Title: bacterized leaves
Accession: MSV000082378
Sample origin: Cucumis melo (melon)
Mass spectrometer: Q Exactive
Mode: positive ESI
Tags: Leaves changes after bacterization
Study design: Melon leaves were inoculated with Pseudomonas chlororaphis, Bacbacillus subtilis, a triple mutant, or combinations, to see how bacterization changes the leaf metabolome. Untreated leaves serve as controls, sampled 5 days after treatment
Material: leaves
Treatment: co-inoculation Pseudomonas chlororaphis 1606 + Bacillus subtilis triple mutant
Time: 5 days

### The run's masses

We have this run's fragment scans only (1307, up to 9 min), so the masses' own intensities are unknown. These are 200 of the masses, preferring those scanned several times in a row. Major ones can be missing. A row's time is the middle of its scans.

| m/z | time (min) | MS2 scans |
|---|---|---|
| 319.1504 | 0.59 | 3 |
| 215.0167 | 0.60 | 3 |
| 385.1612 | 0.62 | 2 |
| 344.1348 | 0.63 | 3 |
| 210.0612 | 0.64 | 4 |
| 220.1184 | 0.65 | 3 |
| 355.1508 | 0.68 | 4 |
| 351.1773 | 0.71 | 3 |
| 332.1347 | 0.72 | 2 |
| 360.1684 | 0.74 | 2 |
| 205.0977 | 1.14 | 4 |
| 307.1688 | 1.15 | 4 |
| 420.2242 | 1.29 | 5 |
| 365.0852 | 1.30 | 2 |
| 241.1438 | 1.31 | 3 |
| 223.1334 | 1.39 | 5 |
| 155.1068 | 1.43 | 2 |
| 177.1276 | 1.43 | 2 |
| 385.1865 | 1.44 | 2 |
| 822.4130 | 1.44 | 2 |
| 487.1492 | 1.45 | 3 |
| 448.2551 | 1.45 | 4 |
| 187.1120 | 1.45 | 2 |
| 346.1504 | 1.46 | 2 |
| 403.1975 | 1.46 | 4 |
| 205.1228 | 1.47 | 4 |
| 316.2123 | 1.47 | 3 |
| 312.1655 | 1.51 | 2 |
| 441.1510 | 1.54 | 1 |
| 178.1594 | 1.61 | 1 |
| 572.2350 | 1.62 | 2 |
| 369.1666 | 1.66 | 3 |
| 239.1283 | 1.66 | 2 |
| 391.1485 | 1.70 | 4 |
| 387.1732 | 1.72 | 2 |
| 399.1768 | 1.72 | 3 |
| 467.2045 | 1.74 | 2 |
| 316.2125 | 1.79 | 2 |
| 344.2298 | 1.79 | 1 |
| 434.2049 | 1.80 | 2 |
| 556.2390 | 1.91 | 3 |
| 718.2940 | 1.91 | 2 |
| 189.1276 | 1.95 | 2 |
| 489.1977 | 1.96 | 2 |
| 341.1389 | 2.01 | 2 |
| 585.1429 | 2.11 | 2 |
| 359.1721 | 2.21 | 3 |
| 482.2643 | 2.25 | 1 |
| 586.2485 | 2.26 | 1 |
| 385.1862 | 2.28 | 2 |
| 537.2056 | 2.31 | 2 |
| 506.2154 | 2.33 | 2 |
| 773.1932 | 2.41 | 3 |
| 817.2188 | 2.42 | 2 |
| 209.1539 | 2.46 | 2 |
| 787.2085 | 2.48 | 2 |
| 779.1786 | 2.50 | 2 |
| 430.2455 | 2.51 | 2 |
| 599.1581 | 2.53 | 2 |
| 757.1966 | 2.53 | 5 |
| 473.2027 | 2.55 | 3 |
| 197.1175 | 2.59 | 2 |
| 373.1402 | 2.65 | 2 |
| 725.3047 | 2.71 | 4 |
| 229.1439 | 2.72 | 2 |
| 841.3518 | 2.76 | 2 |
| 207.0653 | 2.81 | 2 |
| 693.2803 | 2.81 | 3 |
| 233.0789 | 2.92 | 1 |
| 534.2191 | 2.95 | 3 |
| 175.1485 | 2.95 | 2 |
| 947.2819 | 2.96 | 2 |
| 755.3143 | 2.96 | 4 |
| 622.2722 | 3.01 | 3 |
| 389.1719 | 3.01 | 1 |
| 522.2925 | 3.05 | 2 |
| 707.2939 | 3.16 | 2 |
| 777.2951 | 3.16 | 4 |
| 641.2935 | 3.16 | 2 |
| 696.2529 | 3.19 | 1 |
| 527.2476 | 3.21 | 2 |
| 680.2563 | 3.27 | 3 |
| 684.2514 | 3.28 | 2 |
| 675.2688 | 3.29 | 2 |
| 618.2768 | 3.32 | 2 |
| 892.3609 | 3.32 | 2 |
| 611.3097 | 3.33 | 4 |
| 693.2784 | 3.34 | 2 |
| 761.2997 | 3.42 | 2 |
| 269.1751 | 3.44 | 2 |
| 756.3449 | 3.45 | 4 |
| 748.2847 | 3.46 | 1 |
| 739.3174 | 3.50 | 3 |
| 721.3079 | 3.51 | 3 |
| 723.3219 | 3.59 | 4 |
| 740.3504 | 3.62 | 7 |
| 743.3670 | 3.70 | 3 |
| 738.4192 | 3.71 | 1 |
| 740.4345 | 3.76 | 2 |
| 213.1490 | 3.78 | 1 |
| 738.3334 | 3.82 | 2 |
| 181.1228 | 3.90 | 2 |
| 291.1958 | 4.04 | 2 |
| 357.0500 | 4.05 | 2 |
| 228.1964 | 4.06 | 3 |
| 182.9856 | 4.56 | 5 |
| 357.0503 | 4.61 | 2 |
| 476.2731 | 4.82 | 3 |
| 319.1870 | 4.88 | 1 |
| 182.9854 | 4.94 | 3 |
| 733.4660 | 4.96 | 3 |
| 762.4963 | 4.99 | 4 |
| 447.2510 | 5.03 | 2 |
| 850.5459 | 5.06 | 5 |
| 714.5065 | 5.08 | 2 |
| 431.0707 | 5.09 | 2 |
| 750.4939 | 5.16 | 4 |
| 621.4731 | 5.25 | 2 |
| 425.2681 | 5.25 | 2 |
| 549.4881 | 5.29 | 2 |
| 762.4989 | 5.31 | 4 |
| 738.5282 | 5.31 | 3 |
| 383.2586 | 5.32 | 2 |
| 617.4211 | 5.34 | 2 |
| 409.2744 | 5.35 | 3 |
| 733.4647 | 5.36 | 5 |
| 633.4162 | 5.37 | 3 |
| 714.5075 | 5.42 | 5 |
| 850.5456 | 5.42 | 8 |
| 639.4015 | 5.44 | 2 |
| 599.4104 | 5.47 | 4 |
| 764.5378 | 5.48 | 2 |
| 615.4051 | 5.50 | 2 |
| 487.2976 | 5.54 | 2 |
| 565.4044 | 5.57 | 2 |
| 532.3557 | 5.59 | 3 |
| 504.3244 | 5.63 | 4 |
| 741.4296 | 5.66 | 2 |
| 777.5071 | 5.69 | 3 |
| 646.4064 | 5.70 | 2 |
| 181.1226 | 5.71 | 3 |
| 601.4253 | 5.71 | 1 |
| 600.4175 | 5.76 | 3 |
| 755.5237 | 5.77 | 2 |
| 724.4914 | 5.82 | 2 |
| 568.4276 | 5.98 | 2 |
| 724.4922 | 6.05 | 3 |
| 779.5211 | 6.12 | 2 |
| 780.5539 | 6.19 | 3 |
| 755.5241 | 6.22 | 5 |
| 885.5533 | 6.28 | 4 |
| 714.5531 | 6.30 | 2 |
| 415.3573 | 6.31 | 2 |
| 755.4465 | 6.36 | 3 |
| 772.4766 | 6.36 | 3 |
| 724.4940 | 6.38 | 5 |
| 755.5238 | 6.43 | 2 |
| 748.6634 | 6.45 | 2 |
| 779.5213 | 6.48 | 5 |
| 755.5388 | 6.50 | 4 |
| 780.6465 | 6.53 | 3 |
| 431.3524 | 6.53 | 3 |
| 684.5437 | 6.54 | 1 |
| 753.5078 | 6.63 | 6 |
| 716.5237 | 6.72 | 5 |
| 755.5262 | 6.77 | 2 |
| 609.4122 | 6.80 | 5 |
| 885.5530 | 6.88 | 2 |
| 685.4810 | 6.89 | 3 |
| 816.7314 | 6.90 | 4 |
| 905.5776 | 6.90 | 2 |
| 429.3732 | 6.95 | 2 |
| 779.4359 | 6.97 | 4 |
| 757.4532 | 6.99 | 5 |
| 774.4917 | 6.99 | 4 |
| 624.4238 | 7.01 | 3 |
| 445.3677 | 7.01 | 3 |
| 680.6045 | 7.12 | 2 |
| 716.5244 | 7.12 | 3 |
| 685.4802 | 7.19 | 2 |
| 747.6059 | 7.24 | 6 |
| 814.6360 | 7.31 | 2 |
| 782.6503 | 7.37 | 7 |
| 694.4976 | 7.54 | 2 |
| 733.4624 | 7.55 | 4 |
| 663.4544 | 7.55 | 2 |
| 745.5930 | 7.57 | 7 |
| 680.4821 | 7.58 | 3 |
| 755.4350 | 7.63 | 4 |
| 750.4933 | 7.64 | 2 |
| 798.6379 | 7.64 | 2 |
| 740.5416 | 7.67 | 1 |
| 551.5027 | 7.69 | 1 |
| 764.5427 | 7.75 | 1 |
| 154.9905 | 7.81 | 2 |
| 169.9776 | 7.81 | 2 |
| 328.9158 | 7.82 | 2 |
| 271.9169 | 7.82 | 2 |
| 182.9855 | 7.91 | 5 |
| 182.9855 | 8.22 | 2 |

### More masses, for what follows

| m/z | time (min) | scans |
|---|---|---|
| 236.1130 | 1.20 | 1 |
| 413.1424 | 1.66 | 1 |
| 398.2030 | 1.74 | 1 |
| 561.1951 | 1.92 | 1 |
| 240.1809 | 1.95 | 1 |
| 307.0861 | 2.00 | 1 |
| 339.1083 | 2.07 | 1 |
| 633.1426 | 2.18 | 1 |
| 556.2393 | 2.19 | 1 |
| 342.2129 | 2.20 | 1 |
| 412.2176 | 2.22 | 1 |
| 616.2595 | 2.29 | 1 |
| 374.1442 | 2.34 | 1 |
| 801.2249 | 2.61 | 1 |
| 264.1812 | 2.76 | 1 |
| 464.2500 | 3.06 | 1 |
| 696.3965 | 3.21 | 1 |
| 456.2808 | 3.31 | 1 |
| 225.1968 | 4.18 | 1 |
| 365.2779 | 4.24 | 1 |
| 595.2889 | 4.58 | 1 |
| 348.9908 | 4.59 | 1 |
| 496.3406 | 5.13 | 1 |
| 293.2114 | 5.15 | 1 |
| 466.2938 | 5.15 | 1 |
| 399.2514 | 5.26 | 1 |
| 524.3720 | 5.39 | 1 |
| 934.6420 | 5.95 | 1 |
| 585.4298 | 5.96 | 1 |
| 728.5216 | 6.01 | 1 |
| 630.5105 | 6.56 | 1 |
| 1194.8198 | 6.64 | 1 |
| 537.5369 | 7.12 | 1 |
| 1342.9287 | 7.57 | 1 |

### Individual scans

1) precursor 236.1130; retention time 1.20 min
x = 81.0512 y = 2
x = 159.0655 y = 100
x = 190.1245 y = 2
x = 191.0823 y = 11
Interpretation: Likely triacetin, CC(=O)OCC(COC(C)=O)OC(C)=O (C9H14O6, [M+NH4]+). This scan alone may not settle the call. Confidence 0.76.
Annotated peaks:
159.0655: C7H11O4+ (C2H7NO2 lost)
Candidates for C9H14O6 [M+NH4]+, with the chance of each:
triacetin, CC(=O)OCC(COC(C)=O)OC(C)=O: 0.76
1,1-diacetyloxypropan-2-yl acetate, CC(=O)OC(C)C(OC(C)=O)OC(C)=O: 0.04
something else: 0.20

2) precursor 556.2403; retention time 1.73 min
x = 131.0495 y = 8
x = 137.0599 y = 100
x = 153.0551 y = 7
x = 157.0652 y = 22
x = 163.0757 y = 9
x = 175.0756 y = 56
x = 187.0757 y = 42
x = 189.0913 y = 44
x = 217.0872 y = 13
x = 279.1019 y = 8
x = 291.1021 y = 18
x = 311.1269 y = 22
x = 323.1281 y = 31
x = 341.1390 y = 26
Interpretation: C26H34O12, [M+NH4]+, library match (level 2). SMILES COc1cc(C(O)C2COC(c3ccc(OC4OC(CO)C(O)C(O)C4O)c(OC)c3)C2CO)ccc1O A positional isomer or stereoisomer could give the same spectrum.
Annotated peaks:
137.0599: C8H9O2+
153.0551: C8H9O3+
157.0652: C11H9O+
163.0757: C10H11O2+
175.0756: C11H11O2+
187.0757: C12H11O2+
189.0913: C12H13O2+
217.0872: C13H13O3+
279.1019: C18H15O3+
291.1021: C19H15O3+

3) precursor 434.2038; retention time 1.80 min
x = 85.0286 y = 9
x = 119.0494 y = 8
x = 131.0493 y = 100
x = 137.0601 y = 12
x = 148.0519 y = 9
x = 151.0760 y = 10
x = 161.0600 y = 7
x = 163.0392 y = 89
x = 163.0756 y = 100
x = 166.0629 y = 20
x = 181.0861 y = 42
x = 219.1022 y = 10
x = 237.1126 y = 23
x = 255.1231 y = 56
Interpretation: [M+NH4]+ of C19H28O10; a weak lead is COc1cc(C=CCO)ccc1OC(CO)COC1OC(CO)C(O)C(O)C1O or something close to it. This scan alone may not settle the call. Confidence 0.51.
Annotated peaks:
85.0286: C4H5O2+
119.0494: C8H7O+
131.0493: C9H7O+
137.0601: C8H9O2+
151.0760: C9H11O2+
161.0600: C10H9O2+
163.0392: C9H7O3+
163.0756: C10H11O2+
166.0629: C9H10O3+•
181.0861: C10H13O3+
219.1022: C13H15O3+
237.1126: C13H17O4+ (C6H15NO6 lost)
255.1231: C13H19O5+ (C6H13NO5 lost)
Candidates for C19H28O10 [M+NH4]+, with the chance of each:
COc1cc(C=CCO)ccc1OC(CO)COC1OC(CO)C(O)C(O)C1O: 0.23
COc1cc(C=CCOC(CO)COC2OC(CO)C(O)C(O)C2O)ccc1O: 0.11
something else: 0.66

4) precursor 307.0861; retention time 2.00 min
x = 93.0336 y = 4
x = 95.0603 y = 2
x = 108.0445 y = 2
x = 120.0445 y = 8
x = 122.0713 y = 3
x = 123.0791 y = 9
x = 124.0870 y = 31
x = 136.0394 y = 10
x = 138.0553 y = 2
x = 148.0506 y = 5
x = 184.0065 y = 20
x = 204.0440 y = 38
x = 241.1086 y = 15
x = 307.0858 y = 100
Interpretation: Likely Cc1cc(C)nc(NS(=O)(=O)c2ccc(NC=O)cc2)n1 (C13H14N4O3S, [M+H]+). Confidence 0.73.
Annotated peaks:
93.0336: C6H5O+
95.0603: C5H7N2+
108.0445: C6H6NO+ (C7H9N3O2S lost)
120.0445: C7H6NO+ (*c1ccc(NC=O)cc1)
122.0713: C6H8N3+ (*Nc1nc(C)cc(C)n1)
123.0791: C6H9N3+•
124.0870: C6H10N3+ (*Nc1nc(C)cc(C)n1)
136.0394: C7H6NO2+ (C6H9N3OS lost)
138.0553: C7H8NO2+ (C6H7N3OS lost)
148.0506: C7H6N3O+ (C6H9NO2S lost)
184.0065: C7H6NO3S+ (*S(=O)(=O)c1ccc(NC=O)cc1)
204.0440: C6H10N3O3S+ (C7H5N lost)
241.1086: C13H13N4O+ (H2O2S lost)
307.0858: precursor
Candidates for C13H14N4O3S [M+H]+, with the chance of each:
Cc1cc(C)nc(NS(=O)(=O)c2ccc(NC=O)cc2)n1: 0.73
something else: 0.27

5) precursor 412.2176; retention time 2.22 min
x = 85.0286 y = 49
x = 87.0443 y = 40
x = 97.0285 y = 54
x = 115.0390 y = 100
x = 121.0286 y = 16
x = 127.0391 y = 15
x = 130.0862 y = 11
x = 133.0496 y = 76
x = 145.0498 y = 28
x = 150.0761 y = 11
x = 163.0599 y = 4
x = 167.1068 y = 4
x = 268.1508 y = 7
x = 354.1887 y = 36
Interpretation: [M+NH4]+ of C17H30O10; a weak lead is CC(C)=CCCOC1OC(COC2OCC(O)(CO)C2O)C(O)C(O)C1O or something close to it. Confidence 0.51. Likely class: Fatty Acyls.
Annotated peaks:
85.0286: C4H5O2+
87.0443: C4H7O2+
97.0285: C5H5O2+
115.0390: C5H7O3+
121.0286: C7H5O2+
127.0391: C6H7O3+
133.0496: C5H9O4+
145.0498: C6H9O4+
150.0761: C5H12NO4+
167.1068: C10H15O2+

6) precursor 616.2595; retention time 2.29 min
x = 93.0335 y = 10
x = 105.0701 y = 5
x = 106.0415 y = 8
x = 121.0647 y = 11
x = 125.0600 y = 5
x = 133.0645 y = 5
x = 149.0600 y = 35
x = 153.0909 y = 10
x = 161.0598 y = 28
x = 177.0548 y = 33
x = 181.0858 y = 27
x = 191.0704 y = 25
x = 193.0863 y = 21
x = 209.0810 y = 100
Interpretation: [M+NH4]+ of C28H38O14; a weak lead is COc1cc(C=CCO)cc(OC)c1OC(CO)C(O)c1cc(OC)c(OC2OC(CO)C(O)C(O)C2O)c(OC)c1 or something close to it. Confidence 0.52.
Annotated peaks:
93.0335: C6H5O+
105.0701: C8H9+
121.0647: C8H9O+
125.0600: C7H9O2+
133.0645: C9H9O+
149.0600: C9H9O2+
153.0909: C9H13O2+
161.0598: C10H9O2+
177.0548: C10H9O3+
181.0858: C10H13O3+
191.0704: C11H11O3+
193.0863: C11H13O3+
209.0810: C11H13O4+
Candidates for C28H38O14 [M+NH4]+, with the chance of each:
COc1cc(C=CCO)cc(OC)c1OC(CO)C(O)c1cc(OC)c(OC2OC(CO)C(O)C(O)C2O)c(OC)c1: 0.11
COc1cc(C(O)C(COC2OC(CO)C(O)C(O)C2O)Oc2c(OC)cc(C=CCO)cc2OC)cc(OC)c1O: 0.09
COc1cc(C(O)C(CO)Oc2c(OC)cc(C=CCOC3OC(CO)C(O)C(O)C3O)cc2OC)cc(OC)c1O: 0.04
COc1cc(C(O)C(COC2C(O)OC(CO)C(O)C2O)Oc2c(OC)cc(C=CCO)cc2OC)cc(OC)c1O: 0.03
something else: 0.73

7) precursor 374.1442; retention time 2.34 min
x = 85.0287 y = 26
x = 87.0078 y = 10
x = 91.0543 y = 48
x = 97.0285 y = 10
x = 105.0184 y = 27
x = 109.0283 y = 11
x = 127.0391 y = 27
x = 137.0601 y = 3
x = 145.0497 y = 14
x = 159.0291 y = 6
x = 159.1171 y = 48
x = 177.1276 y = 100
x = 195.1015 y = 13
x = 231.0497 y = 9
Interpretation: [M+NH4]+ of C16H20O9; a weak lead is O=C(O)CC(=O)OCC1OC(OCc2ccccc2)C(O)C(O)C1O or something close to it. Confidence 0.64.
Annotated peaks:
85.0287: C4H5O2+
87.0078: C3H3O3+
91.0543: C7H7+
97.0285: C5H5O2+
105.0184: C3H5O4+
109.0283: C6H5O2+
127.0391: C6H7O3+
145.0497: C6H9O4+
159.0291: C6H7O5+
159.1171: C12H15+
177.1276: C12H17O+ (C4H7NO8 lost)
195.1015: C11H15O3+ (C5H9NO6 lost)
231.0497: C9H11O7+ (C7H13NO2 lost)

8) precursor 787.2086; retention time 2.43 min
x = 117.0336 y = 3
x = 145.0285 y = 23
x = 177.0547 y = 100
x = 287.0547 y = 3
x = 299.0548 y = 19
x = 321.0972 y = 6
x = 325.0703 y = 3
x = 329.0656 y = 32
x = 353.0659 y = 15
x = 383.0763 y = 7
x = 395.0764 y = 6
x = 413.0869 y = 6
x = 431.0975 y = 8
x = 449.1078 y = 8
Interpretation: COc1cc(C=CC(=O)OCC2OC(OC3C(c4c(O)cc5oc(-c6ccc(O)c(O)c6)cc(=O)c5c4O)OC(CO)C(O)C3O)C(O)C(O)C2O)ccc1O or a close isomer (C37H38O19, [M+H]+). Confidence 0.99.
Annotated peaks:
145.0285: C9H5O2+
177.0547: C10H9O3+
299.0548: C16H11O6+
321.0972: C16H17O7+
329.0656: C17H13O7+
353.0659: C19H13O7+
383.0763: C20H15O8+
395.0764: C21H15O8+
413.0869: C21H17O9+
431.0975: C21H19O10+
449.1078: C21H21O11+
Candidates for C37H38O19 [M+H]+, with the chance of each:
COc1cc(C=CC(=O)OCC2OC(OC3C(c4c(O)cc5oc(-c6ccc(O)c(O)c6)cc(=O)c5c4O)OC(CO)C(O)C3O)C(O)C(O)C2O)ccc1O: 0.19
7-O-(6-feruoylglucosyl)isoorientin, COc1cc(C=CC(=O)OCC2OC(Oc3cc4oc(-c5ccc(O)c(O)c5)cc(=O)c4c(O)c3C3OC(CO)C(O)C(O)C3O)C(O)C(O)C2O)ccc1O: 0.08
something else: 0.73

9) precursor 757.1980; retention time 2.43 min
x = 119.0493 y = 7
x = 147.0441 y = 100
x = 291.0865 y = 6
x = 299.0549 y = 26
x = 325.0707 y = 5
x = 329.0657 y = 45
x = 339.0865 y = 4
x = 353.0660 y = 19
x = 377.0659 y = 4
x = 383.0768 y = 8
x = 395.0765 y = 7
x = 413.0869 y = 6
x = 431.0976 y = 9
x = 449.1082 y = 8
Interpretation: Isoorientin 2''-[p-coumaroyl-(->6)-glucoside], O=C(C=Cc1ccc(O)cc1)OCC1OC(OC2C(c3c(O)cc4oc(-c5ccc(O)c(O)c5)cc(=O)c4c3O)OC(CO)C(O)C2O)C(O)C(O)C1O or a close isomer (C36H36O18, [M+H]+). Confidence 0.99.
Annotated peaks:
119.0493: C8H7O+
147.0441: C9H7O2+
291.0865: C15H15O6+
299.0549: C16H11O6+
325.0707: C18H13O6+
329.0657: C17H13O7+
353.0660: C19H13O7+
383.0768: C20H15O8+
395.0765: C21H15O8+
413.0869: C21H17O9+
431.0976: C21H19O10+
449.1082: C21H21O11+
Candidates for C36H36O18 [M+H]+, with the chance of each:
Isoorientin 2''-[p-coumaroyl-(->6)-glucoside], O=C(C=Cc1ccc(O)cc1)OCC1OC(OC2C(c3c(O)cc4oc(-c5ccc(O)c(O)c5)cc(=O)c4c3O)OC(CO)C(O)C2O)C(O)C(O)C1O: 0.10
O=C(C=Cc1ccc(O)cc1)OCC1OC(Oc2cc3oc(-c4ccc(O)c(O)c4)cc(=O)c3c(O)c2C2OC(CO)C(O)C(O)C2O)C(O)C(O)C1O (in silico): 0.07
something else: 0.83

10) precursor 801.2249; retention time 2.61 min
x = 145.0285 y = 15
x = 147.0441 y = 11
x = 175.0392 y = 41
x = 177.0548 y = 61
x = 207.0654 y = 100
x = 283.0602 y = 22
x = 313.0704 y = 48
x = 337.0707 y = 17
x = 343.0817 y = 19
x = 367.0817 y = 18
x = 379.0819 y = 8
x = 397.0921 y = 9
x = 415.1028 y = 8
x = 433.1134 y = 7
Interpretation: [M+H]+ of C38H40O19; a weak lead is 6'''-O-Sinapoylsaponarin, COc1cc(C=CC(=O)OCC2OC(Oc3cc4oc(-c5ccc(O)cc5)cc(=O)c4c(O)c3C3OC(CO)C(O)C(O)C3O)C(O)C(O)C2O)cc(OC)c1O or something close to it. Confidence 0.52.
Annotated peaks:
145.0285: C9H5O2+
147.0441: C9H7O2+
175.0392: C10H7O3+
177.0548: C10H9O3+
207.0654: C11H11O4+
283.0602: C16H11O5+
313.0704: C17H13O6+
337.0707: C19H13O6+
343.0817: C18H15O7+
367.0817: C20H15O7+
379.0819: C21H15O7+
397.0921: C21H17O8+
415.1028: C21H19O9+
433.1134: C21H21O10+
Candidates for C38H40O19 [M+H]+, with the chance of each:
6'''-O-Sinapoylsaponarin, COc1cc(C=CC(=O)OCC2OC(Oc3cc4oc(-c5ccc(O)cc5)cc(=O)c4c(O)c3C3OC(CO)C(O)C(O)C3O)C(O)C(O)C2O)cc(OC)c1O: 0.15
2''-O-(6-sinapoylglucosyl)isovitexin, COc1cc(C=CC(=O)OCC2OC(OC3C(c4c(O)cc5oc(-c6ccc(O)cc6)cc(=O)c5c4O)OC(CO)C(O)C3O)C(O)C(O)C2O)cc(OC)c1O: 0.09
something else: 0.76

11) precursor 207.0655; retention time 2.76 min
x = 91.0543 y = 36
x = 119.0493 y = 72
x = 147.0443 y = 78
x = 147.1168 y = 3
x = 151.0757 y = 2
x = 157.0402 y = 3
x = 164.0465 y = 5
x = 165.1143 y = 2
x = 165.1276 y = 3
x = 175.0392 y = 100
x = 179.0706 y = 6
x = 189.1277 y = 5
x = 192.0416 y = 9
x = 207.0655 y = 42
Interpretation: C11H12O5, seen as [M+H-H2O]+. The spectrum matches Sinapic acid, COc1cc(C=CC(=O)O)cc(OC)c1O (MSI level 2). Stereochemistry is not determined.
Annotated peaks:
91.0543: C7H7+ benzyl/tropylium
119.0493: C8H7O+ (C3H4O3 lost)
147.0443: C9H7O2+ coumaroyl acylium
175.0392: C10H7O3+ (CH4O lost)
179.0706: C10H11O3+ (CO lost)
207.0655: precursor

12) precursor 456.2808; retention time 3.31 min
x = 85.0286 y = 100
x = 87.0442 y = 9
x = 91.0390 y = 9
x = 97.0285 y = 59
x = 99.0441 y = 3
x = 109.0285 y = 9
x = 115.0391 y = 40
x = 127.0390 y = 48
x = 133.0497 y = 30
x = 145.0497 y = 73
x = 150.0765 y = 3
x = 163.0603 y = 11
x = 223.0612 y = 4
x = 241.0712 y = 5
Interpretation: [M+NH4]+ of C20H38O10; a weak lead is CCCCCCCCOC1OC(COC2OC(C)C(O)C(O)C2O)C(O)C(O)C1O or something close to it. Confidence 0.52.
Annotated peaks:
85.0286: C4H5O2+
87.0442: C4H7O2+
91.0390: C3H7O3+
97.0285: C5H5O2+
109.0285: C6H5O2+
115.0391: C5H7O3+
127.0390: C6H7O3+
133.0497: C5H9O4+
145.0497: C6H9O4+
163.0603: C6H11O5+
241.0712: C11H13O6+

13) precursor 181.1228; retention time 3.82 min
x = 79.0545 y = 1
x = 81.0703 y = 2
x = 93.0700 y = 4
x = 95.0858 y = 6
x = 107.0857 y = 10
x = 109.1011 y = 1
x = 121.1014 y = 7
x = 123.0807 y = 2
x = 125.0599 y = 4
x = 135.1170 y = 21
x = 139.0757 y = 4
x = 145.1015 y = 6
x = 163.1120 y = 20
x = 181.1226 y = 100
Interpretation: C11H16O2, seen as [M+H]+. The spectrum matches Dihydroactinidiolide, C1CCC2(C)OC(=O)C=C2C1(C)C (MSI level 2).
Annotated peaks:
79.0545: C6H7+ (C5H10O2 lost)
81.0703: C6H9+ (C5H8O2 lost)
93.0700: C7H9+ (C4H8O2 lost)
95.0858: C7H11+ (C4H6O2 lost)
107.0857: C8H11+ (C3H6O2 lost)
109.1011: C8H13+ (C3H4O2 lost)
121.1014: C9H13+ (C2H4O2 lost)
123.0807: C8H11O+ (C3H6O lost)
125.0599: C7H9O2+ (C4H8 lost)
135.1170: C10H15+ (CH2O2 lost)
139.0757: C8H11O2+ (C3H6 lost)
145.1015: C11H13+ (2 H2O lost)
163.1120: C11H15O+ (H2O lost)
181.1226: precursor

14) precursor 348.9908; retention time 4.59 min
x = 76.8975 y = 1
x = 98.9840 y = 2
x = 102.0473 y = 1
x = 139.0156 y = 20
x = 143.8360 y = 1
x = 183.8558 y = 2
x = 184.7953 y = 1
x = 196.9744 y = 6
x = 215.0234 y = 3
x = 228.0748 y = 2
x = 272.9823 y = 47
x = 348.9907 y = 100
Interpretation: [M+Na]+ of C9H18Cl3O4P; probably Tris(1-chloro-2-propyl)phosphate, CC(CCl)OP(=O)(OC(C)CCl)OC(C)CCl or a near isomer. Confidence 0.75.
Candidates for C9H18Cl3O4P [M+Na]+, with the chance of each:
Tris(1-chloro-2-propyl)phosphate, CC(CCl)OP(=O)(OC(C)CCl)OC(C)CCl: 0.48
Tris(3-chloropropyl) phosphate, O=P(OCCCCl)(OCCCCl)OCCCCl: 0.07
bis(1-chloropropan-2-yl) 2-chloropropyl phosphate, CC(Cl)COP(=O)(OC(C)CCl)OC(C)CCl: 0.06
Tris(2-chloropropyl) phosphate, CC(Cl)COP(=O)(OCC(C)Cl)OCC(C)Cl: 0.06
something else: 0.33

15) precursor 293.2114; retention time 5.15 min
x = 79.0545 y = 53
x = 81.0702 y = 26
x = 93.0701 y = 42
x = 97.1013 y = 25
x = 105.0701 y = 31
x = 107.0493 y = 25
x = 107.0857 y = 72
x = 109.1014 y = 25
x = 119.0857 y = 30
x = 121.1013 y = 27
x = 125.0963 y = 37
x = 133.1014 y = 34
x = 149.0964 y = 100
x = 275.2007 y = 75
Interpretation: Tentatively the lipid FA 18:4;O (C18H28O3, [M+H]+). Confidence 0.54.
Annotated peaks:
79.0545: C6H7+
81.0702: C6H9+
93.0701: C7H9+
97.1013: C7H13+ (C11H16O3 lost)
105.0701: C8H9+ (C10H20O3 lost)
107.0493: C7H7O+ (C11H22O2 lost)
107.0857: C8H11+ (C10H18O3 lost)
109.1014: C8H13+ (C10H16O3 lost)
119.0857: C9H11+ (C9H18O3 lost)
121.1013: C9H13+ (C9H16O3 lost)
125.0963: C8H13O+ (C10H16O2 lost)
133.1014: C10H13+ (C8H16O3 lost)
149.0964: C10H13O+ (C8H16O2 lost)
275.2007: C18H27O2+ (H2O lost)

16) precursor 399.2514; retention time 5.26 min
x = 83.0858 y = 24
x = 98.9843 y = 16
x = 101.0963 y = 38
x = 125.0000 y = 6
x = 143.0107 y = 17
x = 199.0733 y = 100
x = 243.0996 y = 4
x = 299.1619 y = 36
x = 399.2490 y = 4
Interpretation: Tri(butoxyethyl)phosphate, C18H39O7P, [M+H]+, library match (level 2). SMILES CCCCOCCOP(=O)(OCCOCCCC)OCCOCCCC.
Annotated peaks:
83.0858: C6H11+
98.9843: H4O4P+
101.0963: C6H13O+ (*CCOCCCC)
125.0000: C2H6O4P+
143.0107: C2H8O5P+
199.0733: C6H16O5P+
243.0996: C8H20O6P+ (C10H20O lost)
299.1619: C12H28O6P+ (*OP(=O)(OCCOCCCC)OCCOCCCC)
399.2490: precursor

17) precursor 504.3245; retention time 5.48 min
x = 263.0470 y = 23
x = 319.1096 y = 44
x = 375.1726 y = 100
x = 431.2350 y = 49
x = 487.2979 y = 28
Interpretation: Tentatively CC(C)(C)c1cc2c(c(C(C)(C)C)c1)OP(=O)(O)Oc1c(cc(C(C)(C)C)cc1C(C)(C)C)C2 (C29H43O4P, [M+NH4]+). Confidence 0.63.
Annotated peaks:
263.0470: C13H12O4P+
319.1096: C17H20O4P+ (C12H27N lost)
375.1726: C21H28O4P+ (C8H19N lost)
431.2350: C25H36O4P+ (C4H11N lost)
487.2979: C29H44O4P+ (NH3 lost)
Candidates for C29H43O4P [M+NH4]+, with the chance of each:
CC(C)(C)c1cc2c(c(C(C)(C)C)c1)OP(=O)(O)Oc1c(cc(C(C)(C)C)cc1C(C)(C)C)C2: 0.63
something else: 0.37

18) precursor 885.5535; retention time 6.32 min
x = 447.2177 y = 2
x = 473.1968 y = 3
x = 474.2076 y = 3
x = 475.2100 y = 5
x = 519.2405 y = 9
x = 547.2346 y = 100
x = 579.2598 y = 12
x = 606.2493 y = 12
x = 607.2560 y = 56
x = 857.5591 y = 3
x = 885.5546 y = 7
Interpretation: [M+H]+ of C55H72N4O6; a weak lead is Pheophytin-b, C=Cc1c(C)c2cc3nc(c4c5[nH]c(cc6nc(cc1[nH]2)C(C=O)=C6CC)c(C)c5C(=O)C4C(=O)OC)C(CCC(=O)OCC=C(C)CCCC(C)CCCC(C)CCCC(C)C)C3C or something close to it. Confidence 0.66.
Annotated peaks:
519.2405: C32H31N4O3+
547.2346: C33H31N4O4+
579.2598: C34H35N4O5+
606.2493: C35H34N4O6+•
607.2560: C35H35N4O6+
885.5546: precursor

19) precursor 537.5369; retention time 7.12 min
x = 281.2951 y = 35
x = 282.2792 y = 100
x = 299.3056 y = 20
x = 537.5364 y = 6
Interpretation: [M+H]+ of C34H68N2O2; probably N-[2-(hexadecanoylamino)ethyl]hexadecanamide, CCCCCCCCCCCCCCCC(=O)NCCNC(=O)CCCCCCCCCCCCCCC or a near isomer. Confidence 0.73.
Annotated peaks:
281.2951: C18H37N2+
282.2792: C18H36NO+
299.3056: C18H39N2O+
537.5364: precursor

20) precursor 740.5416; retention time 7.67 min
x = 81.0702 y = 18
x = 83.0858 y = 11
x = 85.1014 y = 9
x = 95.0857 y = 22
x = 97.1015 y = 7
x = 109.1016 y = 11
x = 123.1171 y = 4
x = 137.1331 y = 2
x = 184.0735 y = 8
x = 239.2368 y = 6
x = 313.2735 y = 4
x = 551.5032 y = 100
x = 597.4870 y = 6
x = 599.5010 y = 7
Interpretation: [M+NH4]+ of PG 32:0, C38H75O10P (rule-based lipid annotation). Sum composition; the individual chains are not resolved.
Annotated peaks:
81.0702: C6H9+
83.0858: C6H11+
85.1014: C6H13+
95.0857: C7H11+
97.1015: C7H13+
109.1016: C8H13+
123.1171: C9H15+
239.2368: C16H31O+
313.2735: C19H37O3+
551.5032: C35H67O4+
597.4870: C32H70O7P+ (C6H9NO3 lost)

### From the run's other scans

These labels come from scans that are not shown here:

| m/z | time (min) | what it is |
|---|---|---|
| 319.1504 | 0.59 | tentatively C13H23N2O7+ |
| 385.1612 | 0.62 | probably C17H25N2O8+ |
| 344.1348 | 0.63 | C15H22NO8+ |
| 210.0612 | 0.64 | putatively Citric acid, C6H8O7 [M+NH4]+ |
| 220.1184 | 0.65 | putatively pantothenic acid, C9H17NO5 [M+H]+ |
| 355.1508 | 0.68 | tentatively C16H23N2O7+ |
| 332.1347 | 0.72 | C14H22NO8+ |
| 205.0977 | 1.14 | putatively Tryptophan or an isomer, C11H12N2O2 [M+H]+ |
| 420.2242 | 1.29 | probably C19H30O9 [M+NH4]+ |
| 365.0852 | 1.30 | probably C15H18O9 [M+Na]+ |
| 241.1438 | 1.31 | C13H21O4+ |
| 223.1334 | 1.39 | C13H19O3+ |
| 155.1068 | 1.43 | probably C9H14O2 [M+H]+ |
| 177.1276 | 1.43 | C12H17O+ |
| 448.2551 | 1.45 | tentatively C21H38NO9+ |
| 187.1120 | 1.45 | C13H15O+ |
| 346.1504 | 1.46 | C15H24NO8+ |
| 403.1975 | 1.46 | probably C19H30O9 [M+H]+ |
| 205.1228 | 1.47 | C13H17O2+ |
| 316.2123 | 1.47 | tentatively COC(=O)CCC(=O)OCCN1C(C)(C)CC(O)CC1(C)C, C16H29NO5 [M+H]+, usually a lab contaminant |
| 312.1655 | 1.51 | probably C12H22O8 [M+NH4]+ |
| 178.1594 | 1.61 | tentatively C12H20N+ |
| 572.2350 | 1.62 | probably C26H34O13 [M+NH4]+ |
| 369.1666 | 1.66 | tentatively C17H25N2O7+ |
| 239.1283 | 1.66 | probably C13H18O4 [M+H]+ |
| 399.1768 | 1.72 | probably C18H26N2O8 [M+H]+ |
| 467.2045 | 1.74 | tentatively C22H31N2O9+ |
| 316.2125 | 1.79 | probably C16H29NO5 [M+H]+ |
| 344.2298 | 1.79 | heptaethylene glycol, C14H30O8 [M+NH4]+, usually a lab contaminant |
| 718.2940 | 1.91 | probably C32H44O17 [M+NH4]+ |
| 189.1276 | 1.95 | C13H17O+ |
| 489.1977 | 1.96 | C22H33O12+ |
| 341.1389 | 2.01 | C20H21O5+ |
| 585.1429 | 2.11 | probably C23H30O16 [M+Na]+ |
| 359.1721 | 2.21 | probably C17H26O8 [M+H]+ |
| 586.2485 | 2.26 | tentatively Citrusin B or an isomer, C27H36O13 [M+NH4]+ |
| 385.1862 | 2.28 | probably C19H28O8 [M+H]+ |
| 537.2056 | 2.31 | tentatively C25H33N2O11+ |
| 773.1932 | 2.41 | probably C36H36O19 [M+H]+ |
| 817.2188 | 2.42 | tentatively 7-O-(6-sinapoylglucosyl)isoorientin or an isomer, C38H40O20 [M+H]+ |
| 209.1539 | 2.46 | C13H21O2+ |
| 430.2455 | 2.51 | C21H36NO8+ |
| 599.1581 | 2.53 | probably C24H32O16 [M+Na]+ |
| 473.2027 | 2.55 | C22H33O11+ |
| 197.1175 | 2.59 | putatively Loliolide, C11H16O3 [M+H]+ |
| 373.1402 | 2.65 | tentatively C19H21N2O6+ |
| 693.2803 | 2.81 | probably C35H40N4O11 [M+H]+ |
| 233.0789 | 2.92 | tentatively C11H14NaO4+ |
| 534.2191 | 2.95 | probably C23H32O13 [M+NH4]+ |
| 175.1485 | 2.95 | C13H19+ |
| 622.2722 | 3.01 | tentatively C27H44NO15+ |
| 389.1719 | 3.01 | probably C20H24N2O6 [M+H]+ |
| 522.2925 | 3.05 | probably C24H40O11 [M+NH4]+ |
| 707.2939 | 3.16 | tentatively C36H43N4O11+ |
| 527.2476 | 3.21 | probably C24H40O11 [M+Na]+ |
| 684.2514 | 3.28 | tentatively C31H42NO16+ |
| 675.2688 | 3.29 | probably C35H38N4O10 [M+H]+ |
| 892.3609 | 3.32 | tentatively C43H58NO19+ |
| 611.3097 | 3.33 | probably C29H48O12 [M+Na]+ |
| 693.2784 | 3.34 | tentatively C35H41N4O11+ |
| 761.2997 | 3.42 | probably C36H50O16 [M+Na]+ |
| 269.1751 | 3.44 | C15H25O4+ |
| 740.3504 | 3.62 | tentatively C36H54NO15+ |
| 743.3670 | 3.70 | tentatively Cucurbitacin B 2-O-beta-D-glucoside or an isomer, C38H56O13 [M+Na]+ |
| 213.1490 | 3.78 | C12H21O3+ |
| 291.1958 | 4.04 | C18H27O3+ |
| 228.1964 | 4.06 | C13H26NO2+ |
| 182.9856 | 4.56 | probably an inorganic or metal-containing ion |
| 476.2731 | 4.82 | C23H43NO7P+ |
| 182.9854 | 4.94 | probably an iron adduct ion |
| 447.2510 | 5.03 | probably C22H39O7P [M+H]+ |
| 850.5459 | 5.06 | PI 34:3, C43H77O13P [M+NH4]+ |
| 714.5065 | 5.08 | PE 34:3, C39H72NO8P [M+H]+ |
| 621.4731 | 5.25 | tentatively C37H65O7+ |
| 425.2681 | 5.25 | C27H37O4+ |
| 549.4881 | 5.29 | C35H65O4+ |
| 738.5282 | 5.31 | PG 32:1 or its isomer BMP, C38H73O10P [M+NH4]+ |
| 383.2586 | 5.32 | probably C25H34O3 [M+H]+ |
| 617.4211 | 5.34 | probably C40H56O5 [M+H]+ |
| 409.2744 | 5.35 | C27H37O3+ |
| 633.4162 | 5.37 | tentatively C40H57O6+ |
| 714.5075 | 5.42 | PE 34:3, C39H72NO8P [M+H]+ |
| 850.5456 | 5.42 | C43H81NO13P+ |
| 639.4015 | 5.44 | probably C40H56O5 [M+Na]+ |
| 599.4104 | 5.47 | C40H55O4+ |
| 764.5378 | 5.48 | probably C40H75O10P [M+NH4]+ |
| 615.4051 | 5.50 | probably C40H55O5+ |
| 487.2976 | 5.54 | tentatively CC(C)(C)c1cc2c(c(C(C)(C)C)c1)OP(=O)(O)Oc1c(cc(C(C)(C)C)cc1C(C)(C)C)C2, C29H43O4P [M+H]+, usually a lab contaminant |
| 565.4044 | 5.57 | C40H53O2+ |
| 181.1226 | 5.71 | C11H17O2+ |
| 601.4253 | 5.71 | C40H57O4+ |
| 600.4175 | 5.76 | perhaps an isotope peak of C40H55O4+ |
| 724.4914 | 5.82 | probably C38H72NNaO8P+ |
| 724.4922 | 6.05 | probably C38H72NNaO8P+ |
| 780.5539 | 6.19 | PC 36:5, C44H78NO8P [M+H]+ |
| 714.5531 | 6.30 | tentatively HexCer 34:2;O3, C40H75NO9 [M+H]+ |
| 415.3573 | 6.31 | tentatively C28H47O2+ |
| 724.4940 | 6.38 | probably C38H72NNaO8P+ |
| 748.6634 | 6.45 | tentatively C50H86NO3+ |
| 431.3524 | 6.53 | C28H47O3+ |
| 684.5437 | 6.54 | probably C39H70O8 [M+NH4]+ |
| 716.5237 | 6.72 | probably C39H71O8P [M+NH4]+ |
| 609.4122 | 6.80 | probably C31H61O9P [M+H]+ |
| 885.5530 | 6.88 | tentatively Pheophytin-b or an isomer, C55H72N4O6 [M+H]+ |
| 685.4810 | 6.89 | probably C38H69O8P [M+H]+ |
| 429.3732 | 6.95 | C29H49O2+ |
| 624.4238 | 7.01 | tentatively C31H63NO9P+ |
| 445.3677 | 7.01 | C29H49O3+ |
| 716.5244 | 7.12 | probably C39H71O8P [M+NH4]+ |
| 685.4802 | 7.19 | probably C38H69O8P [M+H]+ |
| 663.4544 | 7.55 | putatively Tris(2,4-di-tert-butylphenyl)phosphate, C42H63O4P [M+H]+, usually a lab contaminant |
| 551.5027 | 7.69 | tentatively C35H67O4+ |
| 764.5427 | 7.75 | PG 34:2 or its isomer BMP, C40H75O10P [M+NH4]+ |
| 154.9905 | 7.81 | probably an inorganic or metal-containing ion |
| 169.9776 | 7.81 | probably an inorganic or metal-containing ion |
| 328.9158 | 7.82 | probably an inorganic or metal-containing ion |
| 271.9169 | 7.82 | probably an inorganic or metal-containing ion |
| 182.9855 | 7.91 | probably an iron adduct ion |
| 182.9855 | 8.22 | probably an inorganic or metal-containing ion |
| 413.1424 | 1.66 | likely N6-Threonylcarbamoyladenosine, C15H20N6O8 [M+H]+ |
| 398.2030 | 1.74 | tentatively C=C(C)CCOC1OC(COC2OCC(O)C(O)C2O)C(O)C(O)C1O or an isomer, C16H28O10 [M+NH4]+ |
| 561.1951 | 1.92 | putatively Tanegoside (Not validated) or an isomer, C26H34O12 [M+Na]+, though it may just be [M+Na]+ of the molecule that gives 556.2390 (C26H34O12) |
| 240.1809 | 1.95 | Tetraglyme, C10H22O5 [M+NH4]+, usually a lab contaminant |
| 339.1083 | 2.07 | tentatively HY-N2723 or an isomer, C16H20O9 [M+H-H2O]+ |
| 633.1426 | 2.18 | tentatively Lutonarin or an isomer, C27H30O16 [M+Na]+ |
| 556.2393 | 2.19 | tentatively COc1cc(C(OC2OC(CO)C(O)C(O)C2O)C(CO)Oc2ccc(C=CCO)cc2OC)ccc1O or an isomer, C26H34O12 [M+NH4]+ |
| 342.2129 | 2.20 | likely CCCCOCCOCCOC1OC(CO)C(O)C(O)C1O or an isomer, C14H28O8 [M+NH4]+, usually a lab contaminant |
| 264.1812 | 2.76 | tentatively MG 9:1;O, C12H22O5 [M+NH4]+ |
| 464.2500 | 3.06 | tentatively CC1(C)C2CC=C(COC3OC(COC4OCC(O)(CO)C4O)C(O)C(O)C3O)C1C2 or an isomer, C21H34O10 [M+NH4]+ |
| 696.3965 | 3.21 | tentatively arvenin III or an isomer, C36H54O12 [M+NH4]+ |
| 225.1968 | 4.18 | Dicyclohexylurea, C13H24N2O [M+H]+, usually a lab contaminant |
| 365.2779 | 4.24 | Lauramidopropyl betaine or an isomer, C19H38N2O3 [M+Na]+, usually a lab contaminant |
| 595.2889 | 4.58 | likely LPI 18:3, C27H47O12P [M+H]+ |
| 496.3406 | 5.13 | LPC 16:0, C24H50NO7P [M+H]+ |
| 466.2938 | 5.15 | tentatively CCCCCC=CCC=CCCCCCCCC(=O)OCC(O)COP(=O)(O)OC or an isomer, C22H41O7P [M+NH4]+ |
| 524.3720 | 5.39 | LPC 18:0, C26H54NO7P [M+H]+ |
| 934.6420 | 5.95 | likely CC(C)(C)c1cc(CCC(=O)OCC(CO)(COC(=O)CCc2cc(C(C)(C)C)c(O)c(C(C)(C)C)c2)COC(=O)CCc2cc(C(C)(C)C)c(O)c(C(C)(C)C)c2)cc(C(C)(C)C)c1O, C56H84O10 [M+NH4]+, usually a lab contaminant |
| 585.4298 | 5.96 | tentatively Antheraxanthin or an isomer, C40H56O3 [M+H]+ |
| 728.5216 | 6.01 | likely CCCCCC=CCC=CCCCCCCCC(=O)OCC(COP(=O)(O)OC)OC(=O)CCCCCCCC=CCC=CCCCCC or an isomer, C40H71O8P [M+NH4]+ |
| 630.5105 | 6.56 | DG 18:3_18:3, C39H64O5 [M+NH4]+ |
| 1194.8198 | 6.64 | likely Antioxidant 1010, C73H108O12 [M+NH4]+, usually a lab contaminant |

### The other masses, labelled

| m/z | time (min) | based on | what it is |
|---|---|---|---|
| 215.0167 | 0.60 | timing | probably [M+Na]+ of the molecule that gives 210.0612 (putatively Citric acid) |
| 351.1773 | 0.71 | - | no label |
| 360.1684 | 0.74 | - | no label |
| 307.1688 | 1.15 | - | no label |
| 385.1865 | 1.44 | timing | probably [M+H-H2O]+ of the molecule that gives 403.1975 (C19H30O9) |
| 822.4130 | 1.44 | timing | probably [2M+NH4]+ of the molecule that gives 403.1975 (C19H30O9) |
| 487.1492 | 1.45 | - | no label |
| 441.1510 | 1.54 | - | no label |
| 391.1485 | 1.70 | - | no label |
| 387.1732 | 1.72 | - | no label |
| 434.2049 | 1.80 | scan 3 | tentatively COc1cc(C=CCO)ccc1OC(CO)COC1OC(CO)C(O)C(O)C1O or an isomer, C19H28O10 [M+NH4]+ |
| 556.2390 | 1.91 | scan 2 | putatively COc1cc(C(O)C2COC(c3ccc(OC4OC(CO)C(O)C(O)C4O)c(OC)c3)C2CO)ccc1O or an isomer, C26H34O12 [M+NH4]+ |
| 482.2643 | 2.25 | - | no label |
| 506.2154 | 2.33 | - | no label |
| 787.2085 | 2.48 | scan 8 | COc1cc(C=CC(=O)OCC2OC(OC3C(c4c(O)cc5oc(-c6ccc(O)c(O)c6)cc(=O)c5c4O)OC(CO)C(O)C3O)C(O)C(O)C2O)ccc1O or an isomer, C37H38O19 [M+H]+ |
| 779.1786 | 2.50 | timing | probably [M+Na]+ of the molecule that gives 757.1966 (C36H36O18) |
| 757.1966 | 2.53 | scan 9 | Isoorientin 2''-[p-coumaroyl-(->6)-glucoside] or an isomer, C36H36O18 [M+H]+ |
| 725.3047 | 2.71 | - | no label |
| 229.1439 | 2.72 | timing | probably [M+H-H2O]+ of the molecule that gives 264.1812 (tentatively MG 9:1;O) |
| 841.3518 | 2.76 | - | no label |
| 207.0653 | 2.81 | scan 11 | putatively Sinapic acid, C11H12O5 [M+H-H2O]+ |
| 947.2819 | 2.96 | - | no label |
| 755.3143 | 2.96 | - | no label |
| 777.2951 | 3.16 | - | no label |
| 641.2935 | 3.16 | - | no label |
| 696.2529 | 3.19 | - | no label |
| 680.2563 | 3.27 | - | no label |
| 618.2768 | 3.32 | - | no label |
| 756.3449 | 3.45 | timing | probably [M+NH4]+ of the molecule that gives 761.2997 (C36H50O16) |
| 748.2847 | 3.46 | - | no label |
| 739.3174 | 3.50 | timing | probably [M+H]+ of the molecule that gives 761.2997 (C36H50O16) |
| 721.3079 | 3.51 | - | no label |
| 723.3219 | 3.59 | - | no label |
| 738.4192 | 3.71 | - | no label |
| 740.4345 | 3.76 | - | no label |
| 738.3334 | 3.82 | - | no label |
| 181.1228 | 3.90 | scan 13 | putatively Dihydroactinidiolide, C11H16O2 [M+H]+ |
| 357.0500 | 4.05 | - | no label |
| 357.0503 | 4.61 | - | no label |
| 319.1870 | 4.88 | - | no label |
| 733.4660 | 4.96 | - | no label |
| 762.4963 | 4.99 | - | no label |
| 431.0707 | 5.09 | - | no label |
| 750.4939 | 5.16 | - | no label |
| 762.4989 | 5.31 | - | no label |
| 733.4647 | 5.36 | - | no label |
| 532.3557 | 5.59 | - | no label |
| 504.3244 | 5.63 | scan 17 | tentatively CC(C)(C)c1cc2c(c(C(C)(C)C)c1)OP(=O)(O)Oc1c(cc(C(C)(C)C)cc1C(C)(C)C)C2, C29H43O4P [M+NH4]+, usually a lab contaminant |
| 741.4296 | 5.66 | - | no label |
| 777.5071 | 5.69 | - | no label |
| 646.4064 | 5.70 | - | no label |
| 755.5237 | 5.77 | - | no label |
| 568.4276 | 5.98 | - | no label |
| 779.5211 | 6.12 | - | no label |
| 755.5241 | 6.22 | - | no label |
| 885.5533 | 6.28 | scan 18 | tentatively Pheophytin-b or an isomer, C55H72N4O6 [M+H]+ |
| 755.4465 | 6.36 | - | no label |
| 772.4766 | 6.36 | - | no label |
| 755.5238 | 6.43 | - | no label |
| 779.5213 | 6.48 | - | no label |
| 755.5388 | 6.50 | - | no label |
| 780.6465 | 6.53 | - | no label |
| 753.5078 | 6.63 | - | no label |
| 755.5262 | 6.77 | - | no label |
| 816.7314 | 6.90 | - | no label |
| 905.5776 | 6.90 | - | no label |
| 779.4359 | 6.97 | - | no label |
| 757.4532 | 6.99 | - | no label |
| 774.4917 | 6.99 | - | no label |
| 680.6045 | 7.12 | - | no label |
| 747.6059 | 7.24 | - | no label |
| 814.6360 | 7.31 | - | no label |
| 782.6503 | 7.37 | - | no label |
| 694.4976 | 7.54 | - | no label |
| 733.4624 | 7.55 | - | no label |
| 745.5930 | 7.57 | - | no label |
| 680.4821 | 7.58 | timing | probably [M+NH4]+ of the molecule that gives 663.4544 (putatively Tris(2,4-di-tert-butylphenyl)phosphate), usually a lab contaminant |
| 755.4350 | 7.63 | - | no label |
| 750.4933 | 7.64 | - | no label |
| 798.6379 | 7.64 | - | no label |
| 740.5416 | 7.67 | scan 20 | PG 32:0 or its isomer BMP, C38H75O10P [M+NH4]+ |
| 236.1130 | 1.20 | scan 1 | likely triacetin, C9H14O6 [M+NH4]+ |
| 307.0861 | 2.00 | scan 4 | likely Cc1cc(C)nc(NS(=O)(=O)c2ccc(NC=O)cc2)n1, C13H14N4O3S [M+H]+ |
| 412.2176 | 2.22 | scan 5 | tentatively CC(C)=CCCOC1OC(COC2OCC(O)(CO)C2O)C(O)C(O)C1O or an isomer, C17H30O10 [M+NH4]+ |
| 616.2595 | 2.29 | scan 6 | tentatively COc1cc(C=CCO)cc(OC)c1OC(CO)C(O)c1cc(OC)c(OC2OC(CO)C(O)C(O)C2O)c(OC)c1 or an isomer, C28H38O14 [M+NH4]+ |
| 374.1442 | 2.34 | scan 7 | tentatively O=C(O)CC(=O)OCC1OC(OCc2ccccc2)C(O)C(O)C1O or an isomer, C16H20O9 [M+NH4]+ |
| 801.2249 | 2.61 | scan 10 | tentatively 6'''-O-Sinapoylsaponarin or an isomer, C38H40O19 [M+H]+ |
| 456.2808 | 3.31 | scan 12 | tentatively CCCCCCCCOC1OC(COC2OC(C)C(O)C(O)C2O)C(O)C(O)C1O or an isomer, C20H38O10 [M+NH4]+ |
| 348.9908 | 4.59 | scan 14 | likely Tris(1-chloro-2-propyl)phosphate or an isomer, C9H18Cl3O4P [M+Na]+, usually a lab contaminant |
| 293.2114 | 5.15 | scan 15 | tentatively FA 18:4;O, C18H28O3 [M+H]+ |
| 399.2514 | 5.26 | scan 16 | putatively Tri(butoxyethyl)phosphate, C18H39O7P [M+H]+, usually a lab contaminant |
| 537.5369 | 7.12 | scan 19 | likely N-[2-(hexadecanoylamino)ethyl]hexadecanamide or an isomer, C34H68N2O2 [M+H]+, usually a lab contaminant |
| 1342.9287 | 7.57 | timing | probably [2M+NH4]+ of the molecule that gives 663.4544 (putatively Tris(2,4-di-tert-butylphenyl)phosphate), usually a lab contaminant |

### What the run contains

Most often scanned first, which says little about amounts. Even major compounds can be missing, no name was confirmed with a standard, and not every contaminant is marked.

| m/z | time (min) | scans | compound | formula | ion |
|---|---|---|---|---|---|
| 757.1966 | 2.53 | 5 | Isoorientin 2''-[p-coumaroyl-(->6)-glucoside] or an isomer | C36H36O18 | [M+H]+ |
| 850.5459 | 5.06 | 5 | PI 34:3 | C43H77O13P | [M+NH4]+ |
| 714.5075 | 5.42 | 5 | PE 34:3 | C39H72NO8P | [M+H]+ |
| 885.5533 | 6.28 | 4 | tentatively Pheophytin-b or an isomer | C55H72N4O6 | [M+H]+ |
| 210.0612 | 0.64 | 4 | putatively Citric acid | C6H8O7 | [M+NH4]+ |
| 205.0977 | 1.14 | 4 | putatively Tryptophan or an isomer | C11H12N2O2 | [M+H]+ |
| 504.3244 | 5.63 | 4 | tentatively CC(C)(C)c1cc2c(c(C(C)(C)C)c1)OP(=O)(O)Oc1c(cc(C(C)(C)C)cc1C(C)(C)C)C2, usually a lab contaminant | C29H43O4P | [M+NH4]+ |
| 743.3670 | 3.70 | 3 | tentatively Cucurbitacin B 2-O-beta-D-glucoside or an isomer | C38H56O13 | [M+Na]+ |
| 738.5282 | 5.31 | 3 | PG 32:1 or its isomer BMP | C38H73O10P | [M+NH4]+ |
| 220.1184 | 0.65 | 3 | putatively pantothenic acid | C9H17NO5 | [M+H]+ |
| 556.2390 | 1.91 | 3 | putatively COc1cc(C(O)C2COC(c3ccc(OC4OC(CO)C(O)C(O)C4O)c(OC)c3)C2CO)ccc1O or an isomer | C26H34O12 | [M+NH4]+ |
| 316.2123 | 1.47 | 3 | tentatively COC(=O)CCC(=O)OCCN1C(C)(C)CC(O)CC1(C)C, usually a lab contaminant | C16H29NO5 | [M+H]+ |
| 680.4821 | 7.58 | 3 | putatively Tris(2,4-di-tert-butylphenyl)phosphate, usually a lab contaminant | C42H63O4P | probably [M+NH4]+ |
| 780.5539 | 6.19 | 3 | PC 36:5 | C44H78NO8P | [M+H]+ |
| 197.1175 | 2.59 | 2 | putatively Loliolide | C11H16O3 | [M+H]+ |
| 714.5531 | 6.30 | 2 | tentatively HexCer 34:2;O3 | C40H75NO9 | [M+H]+ |
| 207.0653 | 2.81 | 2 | putatively Sinapic acid | C11H12O5 | [M+H-H2O]+ |
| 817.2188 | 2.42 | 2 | tentatively 7-O-(6-sinapoylglucosyl)isoorientin or an isomer | C38H40O20 | [M+H]+ |
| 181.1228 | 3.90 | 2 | putatively Dihydroactinidiolide | C11H16O2 | [M+H]+ |
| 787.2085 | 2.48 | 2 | COc1cc(C=CC(=O)OCC2OC(OC3C(c4c(O)cc5oc(-c6ccc(O)c(O)c6)cc(=O)c5c4O)OC(CO)C(O)C3O)C(O)C(O)C2O)ccc1O or an isomer | C37H38O19 | [M+H]+ |
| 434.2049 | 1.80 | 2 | tentatively COc1cc(C=CCO)ccc1OC(CO)COC1OC(CO)C(O)C(O)C1O or an isomer | C19H28O10 | [M+NH4]+ |
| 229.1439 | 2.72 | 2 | tentatively MG 9:1;O | C12H22O5 | probably [M+H-H2O]+ |
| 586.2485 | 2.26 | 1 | tentatively Citrusin B or an isomer | C27H36O13 | [M+NH4]+ |
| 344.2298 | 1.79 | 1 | heptaethylene glycol, usually a lab contaminant | C14H30O8 | [M+NH4]+ |
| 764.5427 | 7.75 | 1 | PG 34:2 or its isomer BMP | C40H75O10P | [M+NH4]+ |
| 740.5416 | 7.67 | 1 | PG 32:0 or its isomer BMP | C38H75O10P | [M+NH4]+ |
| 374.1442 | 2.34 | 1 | tentatively O=C(O)CC(=O)OCC1OC(OCc2ccccc2)C(O)C(O)C1O or an isomer | C16H20O9 | [M+NH4]+ |
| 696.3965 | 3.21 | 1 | tentatively arvenin III or an isomer | C36H54O12 | [M+NH4]+ |
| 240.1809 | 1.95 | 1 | Tetraglyme, usually a lab contaminant | C10H22O5 | [M+NH4]+ |
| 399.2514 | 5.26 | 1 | putatively Tri(butoxyethyl)phosphate, usually a lab contaminant | C18H39O7P | [M+H]+ |
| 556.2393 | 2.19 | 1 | tentatively COc1cc(C(OC2OC(CO)C(O)C(O)C2O)C(CO)Oc2ccc(C=CCO)cc2OC)ccc1O or an isomer | C26H34O12 | [M+NH4]+ |
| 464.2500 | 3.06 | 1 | tentatively CC1(C)C2CC=C(COC3OC(COC4OCC(O)(CO)C4O)C(O)C(O)C3O)C1C2 or an isomer | C21H34O10 | [M+NH4]+ |
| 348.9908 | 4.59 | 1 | likely Tris(1-chloro-2-propyl)phosphate or an isomer, usually a lab contaminant | C9H18Cl3O4P | [M+Na]+ |
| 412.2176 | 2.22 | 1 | tentatively CC(C)=CCCOC1OC(COC2OCC(O)(CO)C2O)C(O)C(O)C1O or an isomer | C17H30O10 | [M+NH4]+ |
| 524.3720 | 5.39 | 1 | LPC 18:0 | C26H54NO7P | [M+H]+ |
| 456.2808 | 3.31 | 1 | tentatively CCCCCCCCOC1OC(COC2OC(C)C(O)C(O)C2O)C(O)C(O)C1O or an isomer | C20H38O10 | [M+NH4]+ |
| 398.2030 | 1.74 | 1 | tentatively C=C(C)CCOC1OC(COC2OCC(O)C(O)C2O)C(O)C(O)C1O or an isomer | C16H28O10 | [M+NH4]+ |
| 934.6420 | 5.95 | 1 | likely CC(C)(C)c1cc(CCC(=O)OCC(CO)(COC(=O)CCc2cc(C(C)(C)C)c(O)c(C(C)(C)C)c2)COC(=O)CCc2cc(C(C)(C)C)c(O)c(C(C)(C)C)c2)cc(C(C)(C)C)c1O, usually a lab contaminant | C56H84O10 | [M+NH4]+ |
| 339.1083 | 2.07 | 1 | tentatively HY-N2723 or an isomer | C16H20O9 | [M+H-H2O]+ |
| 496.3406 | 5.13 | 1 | LPC 16:0 | C24H50NO7P | [M+H]+ |
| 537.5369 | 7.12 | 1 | likely N-[2-(hexadecanoylamino)ethyl]hexadecanamide or an isomer, usually a lab contaminant | C34H68N2O2 | [M+H]+ |
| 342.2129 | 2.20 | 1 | likely CCCCOCCOCCOC1OC(CO)C(O)C(O)C1O or an isomer, usually a lab contaminant | C14H28O8 | [M+NH4]+ |
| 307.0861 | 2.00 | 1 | likely Cc1cc(C)nc(NS(=O)(=O)c2ccc(NC=O)cc2)n1 | C13H14N4O3S | [M+H]+ |
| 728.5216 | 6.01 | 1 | likely CCCCCC=CCC=CCCCCCCCC(=O)OCC(COP(=O)(O)OC)OC(=O)CCCCCCCC=CCC=CCCCCC or an isomer | C40H71O8P | [M+NH4]+ |
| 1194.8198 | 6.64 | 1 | likely Antioxidant 1010, usually a lab contaminant | C73H108O12 | [M+NH4]+ |
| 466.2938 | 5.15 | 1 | tentatively CCCCCC=CCC=CCCCCCCCC(=O)OCC(O)COP(=O)(O)OC or an isomer | C22H41O7P | [M+NH4]+ |
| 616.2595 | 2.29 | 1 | tentatively COc1cc(C=CCO)cc(OC)c1OC(CO)C(O)c1cc(OC)c(OC2OC(CO)C(O)C(O)C2O)c(OC)c1 or an isomer | C28H38O14 | [M+NH4]+ |
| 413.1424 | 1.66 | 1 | likely N6-Threonylcarbamoyladenosine | C15H20N6O8 | [M+H]+ |
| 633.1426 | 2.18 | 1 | tentatively Lutonarin or an isomer | C27H30O16 | [M+Na]+ |
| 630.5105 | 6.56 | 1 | DG 18:3_18:3 | C39H64O5 | [M+NH4]+ |
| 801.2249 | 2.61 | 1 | tentatively 6'''-O-Sinapoylsaponarin or an isomer | C38H40O19 | [M+H]+ |
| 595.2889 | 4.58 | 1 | likely LPI 18:3 | C27H47O12P | [M+H]+ |
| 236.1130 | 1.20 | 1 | likely triacetin | C9H14O6 | [M+NH4]+ |
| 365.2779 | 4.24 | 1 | Lauramidopropyl betaine or an isomer, usually a lab contaminant | C19H38N2O3 | [M+Na]+ |
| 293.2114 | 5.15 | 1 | tentatively FA 18:4;O | C18H28O3 | [M+H]+ |
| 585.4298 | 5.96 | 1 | tentatively Antheraxanthin or an isomer | C40H56O3 | [M+H]+ |
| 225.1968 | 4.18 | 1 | Dicyclohexylurea, usually a lab contaminant | C13H24N2O | [M+H]+ |